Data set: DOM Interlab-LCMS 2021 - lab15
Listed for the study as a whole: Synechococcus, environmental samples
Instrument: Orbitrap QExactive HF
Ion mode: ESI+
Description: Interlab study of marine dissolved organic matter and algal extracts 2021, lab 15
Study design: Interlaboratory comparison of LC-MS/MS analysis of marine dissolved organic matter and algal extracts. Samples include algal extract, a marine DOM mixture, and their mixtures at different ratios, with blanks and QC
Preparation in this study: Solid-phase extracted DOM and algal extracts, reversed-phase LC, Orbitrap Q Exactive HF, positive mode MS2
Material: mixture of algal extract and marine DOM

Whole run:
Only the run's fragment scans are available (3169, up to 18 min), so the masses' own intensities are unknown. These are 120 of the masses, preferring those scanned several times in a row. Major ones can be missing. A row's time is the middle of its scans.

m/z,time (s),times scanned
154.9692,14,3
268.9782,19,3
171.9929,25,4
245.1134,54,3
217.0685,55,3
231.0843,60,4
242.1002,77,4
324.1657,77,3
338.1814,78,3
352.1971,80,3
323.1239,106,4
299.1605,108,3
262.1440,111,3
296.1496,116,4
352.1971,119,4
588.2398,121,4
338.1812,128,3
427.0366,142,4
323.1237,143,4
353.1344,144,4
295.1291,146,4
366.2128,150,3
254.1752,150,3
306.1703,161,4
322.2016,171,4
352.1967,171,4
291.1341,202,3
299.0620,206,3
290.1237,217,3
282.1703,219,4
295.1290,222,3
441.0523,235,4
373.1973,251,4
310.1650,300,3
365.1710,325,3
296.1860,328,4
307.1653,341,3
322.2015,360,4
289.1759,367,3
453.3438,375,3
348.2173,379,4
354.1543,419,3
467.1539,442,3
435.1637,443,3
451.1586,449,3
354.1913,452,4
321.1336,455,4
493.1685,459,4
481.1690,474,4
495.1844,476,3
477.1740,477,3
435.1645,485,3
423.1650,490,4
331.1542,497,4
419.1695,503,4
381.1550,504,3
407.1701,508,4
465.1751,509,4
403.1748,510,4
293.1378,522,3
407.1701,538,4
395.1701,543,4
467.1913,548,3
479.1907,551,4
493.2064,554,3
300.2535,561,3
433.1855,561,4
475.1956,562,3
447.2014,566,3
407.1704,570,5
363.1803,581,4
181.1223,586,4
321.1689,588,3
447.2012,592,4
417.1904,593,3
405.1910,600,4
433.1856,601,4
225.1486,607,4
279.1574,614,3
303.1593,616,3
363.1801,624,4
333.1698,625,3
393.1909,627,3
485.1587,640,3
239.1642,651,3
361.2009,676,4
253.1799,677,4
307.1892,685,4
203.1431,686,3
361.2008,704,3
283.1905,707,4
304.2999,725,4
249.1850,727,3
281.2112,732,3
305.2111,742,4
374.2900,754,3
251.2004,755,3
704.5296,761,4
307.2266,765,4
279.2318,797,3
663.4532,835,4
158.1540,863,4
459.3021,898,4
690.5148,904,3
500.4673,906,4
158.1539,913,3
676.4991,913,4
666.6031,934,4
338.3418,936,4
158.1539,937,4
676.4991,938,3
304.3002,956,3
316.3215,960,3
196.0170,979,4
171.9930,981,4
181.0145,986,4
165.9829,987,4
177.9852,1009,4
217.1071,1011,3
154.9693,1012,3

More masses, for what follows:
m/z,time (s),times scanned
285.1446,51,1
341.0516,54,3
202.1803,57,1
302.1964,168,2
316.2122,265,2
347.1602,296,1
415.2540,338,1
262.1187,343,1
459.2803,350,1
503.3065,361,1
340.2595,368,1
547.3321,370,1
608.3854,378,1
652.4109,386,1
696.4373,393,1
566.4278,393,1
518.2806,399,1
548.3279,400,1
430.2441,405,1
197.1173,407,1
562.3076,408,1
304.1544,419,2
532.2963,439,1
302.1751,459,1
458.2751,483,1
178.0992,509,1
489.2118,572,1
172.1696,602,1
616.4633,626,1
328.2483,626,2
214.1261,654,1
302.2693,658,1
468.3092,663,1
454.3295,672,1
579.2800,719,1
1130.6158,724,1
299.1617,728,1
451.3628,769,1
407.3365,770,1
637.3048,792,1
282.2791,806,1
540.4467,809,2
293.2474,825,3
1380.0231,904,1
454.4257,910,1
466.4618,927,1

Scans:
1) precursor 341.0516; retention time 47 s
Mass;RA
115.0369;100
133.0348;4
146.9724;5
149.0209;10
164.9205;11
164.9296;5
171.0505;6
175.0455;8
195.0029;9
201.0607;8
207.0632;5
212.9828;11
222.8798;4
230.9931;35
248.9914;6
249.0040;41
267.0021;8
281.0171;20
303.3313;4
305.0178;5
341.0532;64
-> [M+Na]+ of C9H18O10S; a weak lead is O=S(=O)(O)CC1OC(OCC(O)CO)C(O)C(O)C1O or something close to it. Class: Glycerolipids.
Peak formulas, by exact mass:
  341.0532 = precursor
  249.0040 = C6H10NaO7S+
  248.9914 = C4H9O10S+
  201.0607 = C5H13O8+
  171.0505 = C4H11O7+
  146.9724 = C2H4NaO4S+
  115.0369 = C3H8NaO3+

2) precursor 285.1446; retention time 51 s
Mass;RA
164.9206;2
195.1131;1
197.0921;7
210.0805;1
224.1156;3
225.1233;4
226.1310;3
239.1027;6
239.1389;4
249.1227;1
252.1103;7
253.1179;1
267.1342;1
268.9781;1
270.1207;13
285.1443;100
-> Likely Palythene, CC=CNC1=C(OC)C(=NCC(=O)O)CC(O)(CO)C1 (C13H20N2O5, [M+H]+). Class: Carboxylic acids and derivatives.
Possible structures for C13H20N2O5 [M+H]+ (probability):
  Palythene, CC=CNC1=C(OC)C(=NCC(=O)O)CC(O)(CO)C1: 76%
  none of these: 24%
Peak formulas, by exact mass:
  285.1443 = precursor
  270.1207 = C12H18N2O5+•
  267.1342 = C13H19N2O4+
  252.1103 = C12H16N2O4+•
  239.1389 = C12H19N2O3+
  239.1027 = C11H15N2O4+
  226.1310 = C11H18N2O3+•
  225.1233 = C11H17N2O3+ from *N=C1CC(O)(CO)CC(NC=CC)=C1OC
  224.1156 = C11H16N2O3+•
  197.0921 = C9H13N2O3+
  195.1131 = C10H15N2O2+

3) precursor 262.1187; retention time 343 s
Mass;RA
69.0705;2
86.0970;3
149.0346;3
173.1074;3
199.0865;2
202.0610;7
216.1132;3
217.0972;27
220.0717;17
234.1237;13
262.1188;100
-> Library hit: Imazapyr; C13H15N3O3; [M+H]+; CC(C)C1(C)N=C(c2ncccc2C(=O)O)NC1=O. A positional isomer or stereoisomer could give the same spectrum.
Peak formulas, by exact mass:
  262.1188 = precursor
  234.1237 = C12H16N3O2+
  220.0717 = C10H10N3O3+
  217.0972 = C12H13N2O2+
  216.1132 = C12H14N3O+
  202.0610 = C10H8N3O2+
  199.0865 = C12H11N2O+
  173.1074 = C11H13N2+
  149.0346 = C7H5N2O2+
  86.0970 = C5H12N+
  69.0705 = C5H9+

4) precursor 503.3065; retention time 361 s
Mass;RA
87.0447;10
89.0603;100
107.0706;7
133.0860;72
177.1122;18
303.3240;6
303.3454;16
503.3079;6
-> Tentative: undecaethylene glycol (C22H46O12, [M+H]+), OCCOCCOCCOCCOCCOCCOCCOCCOCCOCCOCCO, or a close isomer. Compound class: Organic oxygen compounds > Organooxygen compounds.
Peak formulas, by exact mass:
  503.3079 = precursor
  177.1122 = C8H17O4+
  133.0860 = C6H13O3+
  107.0706 = C4H11O3+
  89.0603 = C4H9O2+
  87.0447 = C4H7O2+

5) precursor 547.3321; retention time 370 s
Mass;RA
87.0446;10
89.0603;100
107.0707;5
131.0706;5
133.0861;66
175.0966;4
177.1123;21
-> Likely dodecaethylene glycol, OCCOCCOCCOCCOCCOCCOCCOCCOCCOCCOCCOCCO (C24H50O13, [M+H]+). Class: Organooxygen compounds.
Possible structures for C24H50O13 [M+H]+ (probability):
  dodecaethylene glycol, OCCOCCOCCOCCOCCOCCOCCOCCOCCOCCOCCOCCO: 83%
  none of these: 17%
Peak formulas, by exact mass:
  177.1123 = C8H17O4+ from *CCOCCOCCOCCO
  175.0966 = C8H15O4+
  133.0861 = C6H13O3+ from *CCOCCOCCO
  131.0706 = C6H11O3+
  107.0707 = C4H11O3+ from *OCCOCCO
  89.0603 = C4H9O2+ from *CCOCCO
  87.0446 = C4H7O2+

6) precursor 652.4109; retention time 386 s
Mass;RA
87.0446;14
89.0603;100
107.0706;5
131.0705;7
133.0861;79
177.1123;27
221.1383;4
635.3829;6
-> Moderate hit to HO-PEG14-OH, OCCOCCOCCOCCOCCOCCOCCOCCOCCOCCOCCOCCOCCOCCO; C28H58O15 as [M+NH4]+. The formula is firmer than the structure.
Peak formulas, by exact mass:
  221.1383 = C10H21O5+
  177.1123 = C8H17O4+
  133.0861 = C6H13O3+
  131.0705 = C6H11O3+
  89.0603 = C4H9O2+
  87.0446 = C4H7O2+

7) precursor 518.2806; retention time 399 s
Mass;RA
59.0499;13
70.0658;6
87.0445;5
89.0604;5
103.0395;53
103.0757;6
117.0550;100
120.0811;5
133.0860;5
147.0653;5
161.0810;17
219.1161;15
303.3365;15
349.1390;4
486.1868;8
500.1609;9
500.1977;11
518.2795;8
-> [M+NH4]+ of C21H40O13; a weak lead is COC(=O)COCCOCCOCCOCCOCCOCCOCCOCCOCC(=O)O or something close to it. Class: Carboxylic acids and derivatives.
Possible structures for C21H40O13 [M+NH4]+ (probability):
  COC(=O)COCCOCCOCCOCCOCCOCCOCCOCCOCC(=O)O: 41%
  none of these: 59%
Peak formulas, by exact mass:
  518.2795 = precursor
  161.0810 = C7H13O4+
  147.0653 = C6H11O4+
  133.0860 = C6H13O3+
  117.0550 = C5H9O3+
  103.0757 = C5H11O2+
  103.0395 = C4H7O3+
  89.0604 = C4H9O2+
  87.0445 = C4H7O2+
  59.0499 = C3H7O+

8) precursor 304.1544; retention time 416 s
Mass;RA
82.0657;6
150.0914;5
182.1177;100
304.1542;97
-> Cocaine, C17H21NO4, [M+H]+, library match (level 2). SMILES COC(=O)C1C(OC(=O)c2ccccc2)CC2CCC1N2C No standard was run, so an isomer is possible. Class: Benzenoids > Benzene and substituted derivatives.
Peak formulas, by exact mass:
  304.1542 = precursor
  182.1177 = C10H16NO2+ from *C1CC2CCC(C1C(=O)OC)N2C
  150.0914 = C9H12NO+
  82.0657 = C5H8N+

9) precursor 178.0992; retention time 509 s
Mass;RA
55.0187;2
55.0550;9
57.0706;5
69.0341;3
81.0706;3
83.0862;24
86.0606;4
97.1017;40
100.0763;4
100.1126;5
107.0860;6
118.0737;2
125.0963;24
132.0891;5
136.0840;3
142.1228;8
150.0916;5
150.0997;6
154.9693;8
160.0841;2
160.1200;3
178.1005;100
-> Tentatively 8-chlorooctanamide, NC(=O)CCCCCCCCl (C8H16ClNO, [M+H]+).
Possible structures for C8H16ClNO [M+H]+ (probability):
  8-chlorooctanamide, NC(=O)CCCCCCCCl: 60%
  none of these: 40%
Peak formulas, by exact mass:
  178.1005 = precursor
  142.1228 = C8H16NO+
  100.1126 = C6H14N+
  100.0763 = C5H10NO+
  97.1017 = C7H13+
  86.0606 = C4H8NO+
  83.0862 = C6H11+
  81.0706 = C6H9+
  69.0341 = C4H5O+
  57.0706 = C4H9+
  55.0550 = C4H7+
  55.0187 = C3H3O+

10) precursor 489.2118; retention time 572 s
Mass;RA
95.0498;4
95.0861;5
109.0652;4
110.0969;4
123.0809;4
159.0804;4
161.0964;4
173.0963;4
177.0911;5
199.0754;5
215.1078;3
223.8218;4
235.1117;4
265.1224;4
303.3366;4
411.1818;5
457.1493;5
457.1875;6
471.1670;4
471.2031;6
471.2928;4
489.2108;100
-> [M+H]+ of C26H32O9; a weak lead is Terretonin, C=C1CC2(O)C3(C)CCC(=O)C(C)(C)C3=C(O)C(=O)C2(C)C2C(=O)OC(C)(C(=O)OC)C(=O)C12C or something close to it.
Possible structures for C26H32O9 [M+H]+ (probability):
  Terretonin, C=C1CC2(O)C3(C)CCC(=O)C(C)(C)C3=C(O)C(=O)C2(C)C2C(=O)OC(C)(C(=O)OC)C(=O)C12C: 50%
  C=C1CC2C3(C)C(=C(O)C(=O)C2(C)C2(C(=O)OC)C(=O)C(C)OC(=O)C12C)C(C)(C)C(=O)CC3O: 6%
  C=C1C2CC3(C)C(c4ccoc4)OC(=O)CC13OC1C(OC(C)=O)C(CO)C(C)(C)OC(C=O)C21: 3%
  Terretonin E, C=C1CC2C3(C)C(=C(O)C(=O)C2(C)C2(C(=O)OC)C(=O)OC(C)C(=O)C12C)C(C)(C)C(=O)CC3O: 3%
  none of these: 38%
Peak formulas, by exact mass:
  489.2108 = precursor
  471.2031 = C26H31O8+
  457.1875 = C25H29O8+
  411.1818 = C24H27O6+
  265.1224 = C18H17O2+
  235.1117 = C17H15O+
  215.1078 = C14H15O2+
  199.0754 = C13H11O2+
  177.0911 = C11H13O2+
  173.0963 = C12H13O+
  161.0964 = C11H13O+
  159.0804 = C11H11O+
  123.0809 = C8H11O+
  109.0652 = C7H9O+
  95.0861 = C7H11+
  95.0498 = C6H7O+

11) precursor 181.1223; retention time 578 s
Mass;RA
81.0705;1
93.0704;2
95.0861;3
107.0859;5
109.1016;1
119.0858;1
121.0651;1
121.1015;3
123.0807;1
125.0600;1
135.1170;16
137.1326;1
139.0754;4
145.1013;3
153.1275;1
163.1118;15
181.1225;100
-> [M+H]+, C11H16O2, CC1(C)CCCC2(C)OC(=O)C=C12, Dihydroactinidiolide [level 2] No standard was run, so an isomer is possible. Class: Organoheterocyclic compounds > Benzofurans.
Peak formulas, by exact mass:
  181.1225 = precursor
  163.1118 = C11H15O+
  153.1275 = C10H17O+
  145.1013 = C11H13+
  139.0754 = C8H11O2+
  137.1326 = C10H17+
  135.1170 = C10H15+
  125.0600 = C7H9O2+
  123.0807 = C8H11O+
  121.1015 = C9H13+
  119.0858 = C9H11+
  109.1016 = C8H13+
  107.0859 = C8H11+
  95.0861 = C7H11+
  93.0704 = C7H9+
  81.0705 = C6H9+

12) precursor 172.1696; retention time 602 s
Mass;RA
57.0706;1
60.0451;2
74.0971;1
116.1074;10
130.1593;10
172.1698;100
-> Likely N,N-Dibutylacetamide, CCCCN(CCCC)C(C)=O (C10H21NO, [M+H]+).
Possible structures for C10H21NO [M+H]+ (probability):
  N,N-Dibutylacetamide, CCCCN(CCCC)C(C)=O: 71%
  none of these: 29%
Peak formulas, by exact mass:
  172.1698 = precursor
  130.1593 = C8H20N+
  116.1074 = C6H14NO+ from *N(CCCC)C(C)=O
  74.0971 = C4H12N+
  60.0451 = C2H6NO+
  57.0706 = C4H9+ from *CCCC

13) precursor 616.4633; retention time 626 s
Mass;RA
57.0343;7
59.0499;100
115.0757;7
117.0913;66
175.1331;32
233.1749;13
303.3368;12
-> Likely PPG (10), CC(O)COC(C)COC(C)COC(C)COC(C)COC(C)COC(C)COC(C)COC(C)COC(C)CO (C30H62O11, [M+NH4]+). Class: Organooxygen compounds.
Possible structures for C30H62O11 [M+NH4]+ (probability):
  PPG (10), CC(O)COC(C)COC(C)COC(C)COC(C)COC(C)COC(C)COC(C)COC(C)COC(C)CO: 80%
  CC(O)COC(C)COC(C)COC(C)COC(C)COCC(C)OCC(C)OCC(C)OCC(C)OCC(C)O: 6%
  none of these: 14%
Peak formulas, by exact mass:
  233.1749 = C12H25O4+
  175.1331 = C9H19O3+
  117.0913 = C6H13O2+
  115.0757 = C6H11O2+
  59.0499 = C3H7O+
  57.0343 = C3H5O+

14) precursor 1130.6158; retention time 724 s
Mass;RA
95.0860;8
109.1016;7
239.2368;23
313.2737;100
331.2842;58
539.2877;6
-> Tentatively the lipid SQMG 16:0 (C25H48O11S, [2M+NH4]+). This ion alone may not settle the call.
Peak formulas, by exact mass:
  331.2842 = C19H39O4+
  313.2737 = C19H37O3+
  239.2368 = C16H31O+
  109.1016 = C8H13+
  95.0860 = C7H11+

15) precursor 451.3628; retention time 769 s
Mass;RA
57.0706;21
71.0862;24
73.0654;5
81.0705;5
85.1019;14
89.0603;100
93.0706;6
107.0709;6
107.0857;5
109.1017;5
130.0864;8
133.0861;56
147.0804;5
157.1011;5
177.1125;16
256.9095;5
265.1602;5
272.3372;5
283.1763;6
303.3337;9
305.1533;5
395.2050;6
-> [M+H]+ of C24H50O7; a weak lead is Hexaethylene glycol monododecyl ether, CCCCCCCCCCCCOCCOCCOCCOCCOCCOCCO or something close to it. Class: Organooxygen compounds.
Peak formulas, by exact mass:
  283.1763 = C12H27O7+
  157.1011 = C12H13+
  147.0804 = C10H11O+
  109.1017 = C8H13+
  107.0857 = C8H11+
  107.0709 = C4H11O3+
  93.0706 = C7H9+
  85.1019 = C6H13+
  81.0705 = C6H9+
  73.0654 = C4H9O+
  71.0862 = C5H11+
  57.0706 = C4H9+

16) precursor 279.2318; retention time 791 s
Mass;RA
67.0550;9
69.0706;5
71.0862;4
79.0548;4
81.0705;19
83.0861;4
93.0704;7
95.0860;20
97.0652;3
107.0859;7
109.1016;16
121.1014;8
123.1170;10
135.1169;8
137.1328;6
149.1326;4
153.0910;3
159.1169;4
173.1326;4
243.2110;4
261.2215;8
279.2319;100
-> Lipid FA 18:3 (C18H30O2, [M+H]+), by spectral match. (fatty acid).
Peak formulas, by exact mass:
  279.2319 = precursor
  261.2215 = C18H29O+
  149.1326 = C11H17+
  137.1328 = C10H17+
  135.1169 = C10H15+
  123.1170 = C9H15+
  121.1014 = C9H13+
  109.1016 = C8H13+
  107.0859 = C8H11+
  97.0652 = C6H9O+
  95.0860 = C7H11+
  93.0704 = C7H9+
  83.0861 = C6H11+
  81.0705 = C6H9+
  79.0548 = C6H7+
  69.0706 = C5H9+
  67.0550 = C5H7+

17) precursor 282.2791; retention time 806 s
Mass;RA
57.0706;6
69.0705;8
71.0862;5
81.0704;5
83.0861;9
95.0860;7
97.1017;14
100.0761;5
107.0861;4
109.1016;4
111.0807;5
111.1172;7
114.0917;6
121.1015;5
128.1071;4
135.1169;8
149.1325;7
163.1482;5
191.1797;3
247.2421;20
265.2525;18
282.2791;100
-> Tentatively the lipid FA 18:1 amide (C18H35NO, [M+H]+).
Peak formulas, by exact mass:
  282.2791 = precursor
  265.2525 = C18H33O+
  247.2421 = C18H31+
  149.1325 = C11H17+
  135.1169 = C10H15+
  128.1071 = C7H14NO+
  121.1015 = C9H13+
  114.0917 = C6H12NO+
  111.1172 = C8H15+
  111.0807 = C7H11O+
  109.1016 = C8H13+
  107.0861 = C8H11+
  100.0761 = C5H10NO+
  97.1017 = C7H13+
  95.0860 = C7H11+
  83.0861 = C6H11+
  81.0704 = C6H9+
  71.0862 = C5H11+
  69.0705 = C5H9+
  57.0706 = C4H9+

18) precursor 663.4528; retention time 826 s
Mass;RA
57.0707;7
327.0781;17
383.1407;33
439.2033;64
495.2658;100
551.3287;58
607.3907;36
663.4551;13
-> Formula C42H63O4P, ion [M+H]+. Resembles Tris(2,4-di-tert-butylphenyl)phosphate (C(C)(C)(C)c1cc(C(C)(C)C)ccc1OP(=O)(Oc1ccc(C(C)(C)C)cc1C(C)(C)C)Oc1ccc(C(C)(C)C)cc1C(C)(C)C) but not peak for peak; possibly an isomer. Belongs to Organic acids and derivatives > Organic phosphoric acids and derivatives.
Peak formulas, by exact mass:
  663.4551 = precursor
  551.3287 = C34H48O4P+
  495.2658 = C30H40O4P+
  439.2033 = C26H32O4P+
  383.1407 = C22H24O4P+

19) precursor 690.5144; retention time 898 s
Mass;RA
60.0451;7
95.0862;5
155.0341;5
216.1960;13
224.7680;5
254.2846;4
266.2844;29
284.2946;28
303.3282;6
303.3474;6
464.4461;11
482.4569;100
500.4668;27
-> Likely the lipid HexCer 31:1;O4 (C37H71NO10, [M+H]+).
Peak formulas, by exact mass:
  482.4569 = C30H60NO3+
  464.4461 = C30H58NO2+
  284.2946 = C18H38NO+
  266.2844 = C18H36N+
  254.2846 = C17H36N+
  216.1960 = C12H26NO2+
  155.0341 = C7H7O4+
  95.0862 = C7H11+
  60.0451 = C2H6NO+

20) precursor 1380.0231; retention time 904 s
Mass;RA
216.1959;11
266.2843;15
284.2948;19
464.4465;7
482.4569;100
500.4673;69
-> Elutes with scan 19, and the two masses fit one molecule, C37H71NO10, as [M+H]+ there and [2M+H]+ here. Tentatively the lipid HexCer 31:1;O4 (C37H71NO10, [2M+H]+). This ion alone may not settle the call.
Peak formulas, by exact mass:
  500.4673 = C30H62NO4+
  482.4569 = C30H60NO3+
  464.4465 = C30H58NO2+
  284.2948 = C18H38NO+
  266.2843 = C18H36N+
  216.1959 = C12H26NO2+

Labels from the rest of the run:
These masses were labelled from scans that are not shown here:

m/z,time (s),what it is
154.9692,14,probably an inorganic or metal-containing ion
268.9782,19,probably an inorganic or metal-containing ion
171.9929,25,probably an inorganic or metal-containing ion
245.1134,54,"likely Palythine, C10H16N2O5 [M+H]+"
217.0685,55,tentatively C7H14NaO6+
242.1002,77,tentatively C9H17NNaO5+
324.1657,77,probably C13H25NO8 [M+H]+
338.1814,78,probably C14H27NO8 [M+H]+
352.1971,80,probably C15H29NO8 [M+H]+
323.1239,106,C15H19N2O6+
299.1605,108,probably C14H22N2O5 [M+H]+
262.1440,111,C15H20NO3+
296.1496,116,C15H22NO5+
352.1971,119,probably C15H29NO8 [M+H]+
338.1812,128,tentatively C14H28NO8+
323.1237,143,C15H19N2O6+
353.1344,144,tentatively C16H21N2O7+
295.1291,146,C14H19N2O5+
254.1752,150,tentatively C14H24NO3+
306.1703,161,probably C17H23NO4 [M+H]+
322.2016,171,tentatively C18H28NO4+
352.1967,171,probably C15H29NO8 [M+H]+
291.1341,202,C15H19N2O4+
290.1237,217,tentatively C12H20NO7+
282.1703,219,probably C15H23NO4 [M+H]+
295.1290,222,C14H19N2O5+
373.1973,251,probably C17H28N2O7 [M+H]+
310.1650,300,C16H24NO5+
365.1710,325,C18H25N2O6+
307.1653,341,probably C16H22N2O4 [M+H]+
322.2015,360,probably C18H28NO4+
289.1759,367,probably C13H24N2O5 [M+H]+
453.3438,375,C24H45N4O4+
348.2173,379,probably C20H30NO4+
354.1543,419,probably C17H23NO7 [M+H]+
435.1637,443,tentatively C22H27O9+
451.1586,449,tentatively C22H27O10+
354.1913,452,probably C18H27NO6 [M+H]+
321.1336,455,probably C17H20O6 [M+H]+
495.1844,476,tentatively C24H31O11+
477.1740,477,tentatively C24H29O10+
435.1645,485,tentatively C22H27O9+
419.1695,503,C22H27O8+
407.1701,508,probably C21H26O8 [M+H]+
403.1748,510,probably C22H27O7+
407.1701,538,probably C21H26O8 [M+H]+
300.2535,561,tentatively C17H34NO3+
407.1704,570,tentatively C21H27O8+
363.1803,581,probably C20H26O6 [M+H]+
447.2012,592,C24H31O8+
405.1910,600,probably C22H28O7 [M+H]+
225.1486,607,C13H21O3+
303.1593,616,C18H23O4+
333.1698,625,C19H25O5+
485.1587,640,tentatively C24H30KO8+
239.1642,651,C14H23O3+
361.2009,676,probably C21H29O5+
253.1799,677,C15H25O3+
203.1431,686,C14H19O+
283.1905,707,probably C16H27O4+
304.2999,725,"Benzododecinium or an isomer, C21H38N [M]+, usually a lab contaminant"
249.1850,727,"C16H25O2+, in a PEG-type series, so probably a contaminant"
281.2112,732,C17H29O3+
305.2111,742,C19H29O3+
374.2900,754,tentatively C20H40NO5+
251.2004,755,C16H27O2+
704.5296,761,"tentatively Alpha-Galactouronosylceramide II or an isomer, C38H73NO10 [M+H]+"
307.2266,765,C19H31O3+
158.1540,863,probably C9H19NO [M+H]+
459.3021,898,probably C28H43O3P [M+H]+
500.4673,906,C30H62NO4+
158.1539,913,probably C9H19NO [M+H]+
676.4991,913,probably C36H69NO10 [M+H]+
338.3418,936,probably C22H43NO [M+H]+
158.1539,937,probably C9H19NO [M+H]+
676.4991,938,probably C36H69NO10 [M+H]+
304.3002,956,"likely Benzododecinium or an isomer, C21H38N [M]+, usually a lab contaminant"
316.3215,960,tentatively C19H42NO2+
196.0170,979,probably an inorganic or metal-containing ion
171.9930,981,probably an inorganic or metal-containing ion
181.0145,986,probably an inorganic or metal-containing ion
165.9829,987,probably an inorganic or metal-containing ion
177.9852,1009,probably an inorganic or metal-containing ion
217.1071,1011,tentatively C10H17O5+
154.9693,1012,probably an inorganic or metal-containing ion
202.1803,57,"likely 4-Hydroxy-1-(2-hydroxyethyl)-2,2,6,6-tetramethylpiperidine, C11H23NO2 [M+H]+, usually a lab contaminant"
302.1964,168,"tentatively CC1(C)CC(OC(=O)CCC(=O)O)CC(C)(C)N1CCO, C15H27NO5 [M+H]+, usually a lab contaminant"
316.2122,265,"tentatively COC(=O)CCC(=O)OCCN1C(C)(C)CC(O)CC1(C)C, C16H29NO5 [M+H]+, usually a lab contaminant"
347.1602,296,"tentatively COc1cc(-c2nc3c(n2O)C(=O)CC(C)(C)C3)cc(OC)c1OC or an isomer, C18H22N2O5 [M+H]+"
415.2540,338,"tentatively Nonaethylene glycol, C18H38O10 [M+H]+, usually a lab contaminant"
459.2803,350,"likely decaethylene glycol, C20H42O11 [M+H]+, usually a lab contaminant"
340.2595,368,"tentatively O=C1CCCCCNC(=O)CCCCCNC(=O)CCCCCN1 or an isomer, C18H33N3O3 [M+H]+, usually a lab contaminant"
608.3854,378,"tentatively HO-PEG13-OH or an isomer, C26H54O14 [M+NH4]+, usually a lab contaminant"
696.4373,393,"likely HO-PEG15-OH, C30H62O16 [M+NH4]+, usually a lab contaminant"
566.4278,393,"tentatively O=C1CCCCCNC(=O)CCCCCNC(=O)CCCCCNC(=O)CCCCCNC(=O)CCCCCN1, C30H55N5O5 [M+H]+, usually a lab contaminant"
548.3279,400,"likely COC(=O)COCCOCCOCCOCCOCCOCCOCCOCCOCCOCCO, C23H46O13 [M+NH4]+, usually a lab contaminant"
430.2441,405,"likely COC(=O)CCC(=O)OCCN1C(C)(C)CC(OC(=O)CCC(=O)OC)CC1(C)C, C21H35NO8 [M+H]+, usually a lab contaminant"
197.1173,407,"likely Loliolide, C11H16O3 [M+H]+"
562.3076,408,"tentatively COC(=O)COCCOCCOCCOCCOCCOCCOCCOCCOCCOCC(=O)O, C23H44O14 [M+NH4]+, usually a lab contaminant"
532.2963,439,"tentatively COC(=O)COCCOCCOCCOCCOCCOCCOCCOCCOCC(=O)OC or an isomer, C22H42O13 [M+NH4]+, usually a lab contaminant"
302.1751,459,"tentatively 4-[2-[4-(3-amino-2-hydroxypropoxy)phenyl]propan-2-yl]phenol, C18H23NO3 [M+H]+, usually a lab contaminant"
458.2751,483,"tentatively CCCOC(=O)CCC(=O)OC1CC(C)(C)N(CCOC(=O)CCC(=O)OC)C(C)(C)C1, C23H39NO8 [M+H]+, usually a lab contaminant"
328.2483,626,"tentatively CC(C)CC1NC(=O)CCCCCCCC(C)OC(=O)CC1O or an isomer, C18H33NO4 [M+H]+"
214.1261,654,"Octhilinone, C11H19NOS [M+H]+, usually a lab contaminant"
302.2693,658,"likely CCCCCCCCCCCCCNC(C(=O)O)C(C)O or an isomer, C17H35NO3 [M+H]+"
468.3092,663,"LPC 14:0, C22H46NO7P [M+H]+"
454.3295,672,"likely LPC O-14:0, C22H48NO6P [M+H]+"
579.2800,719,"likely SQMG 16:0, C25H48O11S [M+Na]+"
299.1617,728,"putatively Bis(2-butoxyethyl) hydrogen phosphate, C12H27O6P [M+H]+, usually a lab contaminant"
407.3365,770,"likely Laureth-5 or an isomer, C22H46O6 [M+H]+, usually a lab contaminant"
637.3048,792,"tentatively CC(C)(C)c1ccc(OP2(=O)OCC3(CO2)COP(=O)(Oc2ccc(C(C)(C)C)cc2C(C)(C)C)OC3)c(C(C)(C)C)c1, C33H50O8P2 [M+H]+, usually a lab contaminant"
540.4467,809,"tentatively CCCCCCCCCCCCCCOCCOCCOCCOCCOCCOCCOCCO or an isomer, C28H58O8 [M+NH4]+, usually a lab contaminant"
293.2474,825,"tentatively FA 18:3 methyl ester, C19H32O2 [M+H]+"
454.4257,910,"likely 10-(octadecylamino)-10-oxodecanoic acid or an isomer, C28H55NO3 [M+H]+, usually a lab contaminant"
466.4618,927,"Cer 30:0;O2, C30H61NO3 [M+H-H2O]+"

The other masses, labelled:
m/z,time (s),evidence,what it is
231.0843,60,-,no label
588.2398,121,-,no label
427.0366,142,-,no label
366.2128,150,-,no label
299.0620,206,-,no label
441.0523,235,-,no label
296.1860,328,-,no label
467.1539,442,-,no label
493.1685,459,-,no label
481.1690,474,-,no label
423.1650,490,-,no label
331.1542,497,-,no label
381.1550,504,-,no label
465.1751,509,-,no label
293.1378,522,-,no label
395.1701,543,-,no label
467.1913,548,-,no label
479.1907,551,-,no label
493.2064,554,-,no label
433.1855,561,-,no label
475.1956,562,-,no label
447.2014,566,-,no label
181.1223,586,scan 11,"putatively Dihydroactinidiolide, C11H16O2 [M+H]+"
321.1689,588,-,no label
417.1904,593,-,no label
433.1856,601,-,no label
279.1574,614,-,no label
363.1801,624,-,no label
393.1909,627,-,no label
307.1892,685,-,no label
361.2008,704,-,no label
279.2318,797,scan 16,"putatively FA 18:3, C18H30O2 [M+H]+"
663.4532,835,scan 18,"tentatively Tris(2,4-di-tert-butylphenyl)phosphate or an isomer, C42H63O4P [M+H]+, usually a lab contaminant"
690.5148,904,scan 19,"likely HexCer 31:1;O4, C37H71NO10 [M+H]+"
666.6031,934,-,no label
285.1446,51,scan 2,"likely Palythene, C13H20N2O5 [M+H]+"
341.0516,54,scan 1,"tentatively O=S(=O)(O)CC1OC(OCC(O)CO)C(O)C(O)C1O or an isomer, C9H18O10S [M+Na]+"
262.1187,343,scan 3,"putatively Imazapyr, C13H15N3O3 [M+H]+"
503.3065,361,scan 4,"tentatively undecaethylene glycol or an isomer, C22H46O12 [M+H]+, usually a lab contaminant"
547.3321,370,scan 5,"likely dodecaethylene glycol, C24H50O13 [M+H]+, usually a lab contaminant"
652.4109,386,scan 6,"tentatively HO-PEG14-OH or an isomer, C28H58O15 [M+NH4]+, usually a lab contaminant"
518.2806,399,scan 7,"tentatively COC(=O)COCCOCCOCCOCCOCCOCCOCCOCCOCC(=O)O or an isomer, C21H40O13 [M+NH4]+, usually a lab contaminant"
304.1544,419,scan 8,"putatively Cocaine, C17H21NO4 [M+H]+"
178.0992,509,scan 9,"tentatively 8-chlorooctanamide, C8H16ClNO [M+H]+"
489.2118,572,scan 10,"tentatively Terretonin or an isomer, C26H32O9 [M+H]+"
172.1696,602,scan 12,"likely N,N-Dibutylacetamide, C10H21NO [M+H]+, usually a lab contaminant"
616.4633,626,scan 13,"likely PPG (10), C30H62O11 [M+NH4]+, usually a lab contaminant"
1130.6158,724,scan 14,"tentatively SQMG 16:0, C25H48O11S [2M+NH4]+"
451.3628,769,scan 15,"tentatively Hexaethylene glycol monododecyl ether or an isomer, C24H50O7 [M+H]+, usually a lab contaminant"
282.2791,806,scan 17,"tentatively FA 18:1 amide, C18H35NO [M+H]+, usually a lab contaminant"
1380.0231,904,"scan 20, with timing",probably [2M+H]+ of the molecule that gives 690.5148 (likely HexCer 31:1;O4)

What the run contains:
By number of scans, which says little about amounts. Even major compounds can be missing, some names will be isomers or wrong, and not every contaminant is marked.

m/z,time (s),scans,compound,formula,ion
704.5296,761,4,tentatively Alpha-Galactouronosylceramide II or an isomer,C38H73NO10,[M+H]+
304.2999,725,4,"Benzododecinium or an isomer, usually a lab contaminant",C21H38N,[M]+
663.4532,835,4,"tentatively Tris(2,4-di-tert-butylphenyl)phosphate or an isomer, usually a lab contaminant",C42H63O4P,[M+H]+
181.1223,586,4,putatively Dihydroactinidiolide,C11H16O2,[M+H]+
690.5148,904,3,likely HexCer 31:1;O4,C37H71NO10,[M+H]+
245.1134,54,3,likely Palythine,C10H16N2O5,[M+H]+
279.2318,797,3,putatively FA 18:3,C18H30O2,[M+H]+
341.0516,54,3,tentatively O=S(=O)(O)CC1OC(OCC(O)CO)C(O)C(O)C1O or an isomer,C9H18O10S,[M+Na]+
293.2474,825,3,tentatively FA 18:3 methyl ester,C19H32O2,[M+H]+
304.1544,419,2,putatively Cocaine,C17H21NO4,[M+H]+
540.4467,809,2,"tentatively CCCCCCCCCCCCCCOCCOCCOCCOCCOCCOCCOCCO or an isomer, usually a lab contaminant",C28H58O8,[M+NH4]+
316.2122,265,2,"tentatively COC(=O)CCC(=O)OCCN1C(C)(C)CC(O)CC1(C)C, usually a lab contaminant",C16H29NO5,[M+H]+
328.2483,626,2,tentatively CC(C)CC1NC(=O)CCCCCCCC(C)OC(=O)CC1O or an isomer,C18H33NO4,[M+H]+
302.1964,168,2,"tentatively CC1(C)CC(OC(=O)CCC(=O)O)CC(C)(C)N1CCO, usually a lab contaminant",C15H27NO5,[M+H]+
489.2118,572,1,tentatively Terretonin or an isomer,C26H32O9,[M+H]+
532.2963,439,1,"tentatively COC(=O)COCCOCCOCCOCCOCCOCCOCCOCCOCC(=O)OC or an isomer, usually a lab contaminant",C22H42O13,[M+NH4]+
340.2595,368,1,"tentatively O=C1CCCCCNC(=O)CCCCCNC(=O)CCCCCN1 or an isomer, usually a lab contaminant",C18H33N3O3,[M+H]+
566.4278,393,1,"tentatively O=C1CCCCCNC(=O)CCCCCNC(=O)CCCCCNC(=O)CCCCCNC(=O)CCCCCN1, usually a lab contaminant",C30H55N5O5,[M+H]+
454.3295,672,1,likely LPC O-14:0,C22H48NO6P,[M+H]+
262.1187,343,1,putatively Imazapyr,C13H15N3O3,[M+H]+
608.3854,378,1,"tentatively HO-PEG13-OH or an isomer, usually a lab contaminant",C26H54O14,[M+NH4]+
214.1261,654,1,"Octhilinone, usually a lab contaminant",C11H19NOS,[M+H]+
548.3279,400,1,"likely COC(=O)COCCOCCOCCOCCOCCOCCOCCOCCOCCOCCO, usually a lab contaminant",C23H46O13,[M+NH4]+
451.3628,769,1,"tentatively Hexaethylene glycol monododecyl ether or an isomer, usually a lab contaminant",C24H50O7,[M+H]+
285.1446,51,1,likely Palythene,C13H20N2O5,[M+H]+
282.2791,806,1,"tentatively FA 18:1 amide, usually a lab contaminant",C18H35NO,[M+H]+
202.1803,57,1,"likely 4-Hydroxy-1-(2-hydroxyethyl)-2,2,6,6-tetramethylpiperidine, usually a lab contaminant",C11H23NO2,[M+H]+
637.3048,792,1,"tentatively CC(C)(C)c1ccc(OP2(=O)OCC3(CO2)COP(=O)(Oc2ccc(C(C)(C)C)cc2C(C)(C)C)OC3)c(C(C)(C)C)c1, usually a lab contaminant",C33H50O8P2,[M+H]+
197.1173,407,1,likely Loliolide,C11H16O3,[M+H]+
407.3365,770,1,"likely Laureth-5 or an isomer, usually a lab contaminant",C22H46O6,[M+H]+
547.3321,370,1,"likely dodecaethylene glycol, usually a lab contaminant",C24H50O13,[M+H]+
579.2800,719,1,likely SQMG 16:0,C25H48O11S,[M+Na]+
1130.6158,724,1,tentatively SQMG 16:0,C25H48O11S,[2M+NH4]+
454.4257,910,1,"likely 10-(octadecylamino)-10-oxodecanoic acid or an isomer, usually a lab contaminant",C28H55NO3,[M+H]+
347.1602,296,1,tentatively COc1cc(-c2nc3c(n2O)C(=O)CC(C)(C)C3)cc(OC)c1OC or an isomer,C18H22N2O5,[M+H]+
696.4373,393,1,"likely HO-PEG15-OH, usually a lab contaminant",C30H62O16,[M+NH4]+
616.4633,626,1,"likely PPG (10), usually a lab contaminant",C30H62O11,[M+NH4]+
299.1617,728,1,"putatively Bis(2-butoxyethyl) hydrogen phosphate, usually a lab contaminant",C12H27O6P,[M+H]+
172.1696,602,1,"likely N,N-Dibutylacetamide, usually a lab contaminant",C10H21NO,[M+H]+
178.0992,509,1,tentatively 8-chlorooctanamide,C8H16ClNO,[M+H]+
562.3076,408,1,"tentatively COC(=O)COCCOCCOCCOCCOCCOCCOCCOCCOCCOCC(=O)O, usually a lab contaminant",C23H44O14,[M+NH4]+
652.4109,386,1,"tentatively HO-PEG14-OH or an isomer, usually a lab contaminant",C28H58O15,[M+NH4]+
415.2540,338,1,"tentatively Nonaethylene glycol, usually a lab contaminant",C18H38O10,[M+H]+
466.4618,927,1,Cer 30:0;O2,C30H61NO3,[M+H-H2O]+
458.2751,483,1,"tentatively CCCOC(=O)CCC(=O)OC1CC(C)(C)N(CCOC(=O)CCC(=O)OC)C(C)(C)C1, usually a lab contaminant",C23H39NO8,[M+H]+
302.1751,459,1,"tentatively 4-[2-[4-(3-amino-2-hydroxypropoxy)phenyl]propan-2-yl]phenol, usually a lab contaminant",C18H23NO3,[M+H]+
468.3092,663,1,LPC 14:0,C22H46NO7P,[M+H]+
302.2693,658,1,likely CCCCCCCCCCCCCNC(C(=O)O)C(C)O or an isomer,C17H35NO3,[M+H]+
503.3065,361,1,"tentatively undecaethylene glycol or an isomer, usually a lab contaminant",C22H46O12,[M+H]+
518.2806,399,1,"tentatively COC(=O)COCCOCCOCCOCCOCCOCCOCCOCCOCC(=O)O or an isomer, usually a lab contaminant",C21H40O13,[M+NH4]+
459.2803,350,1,"likely decaethylene glycol, usually a lab contaminant",C20H42O11,[M+H]+
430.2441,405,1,"likely COC(=O)CCC(=O)OCCN1C(C)(C)CC(OC(=O)CCC(=O)OC)CC1(C)C, usually a lab contaminant",C21H35NO8,[M+H]+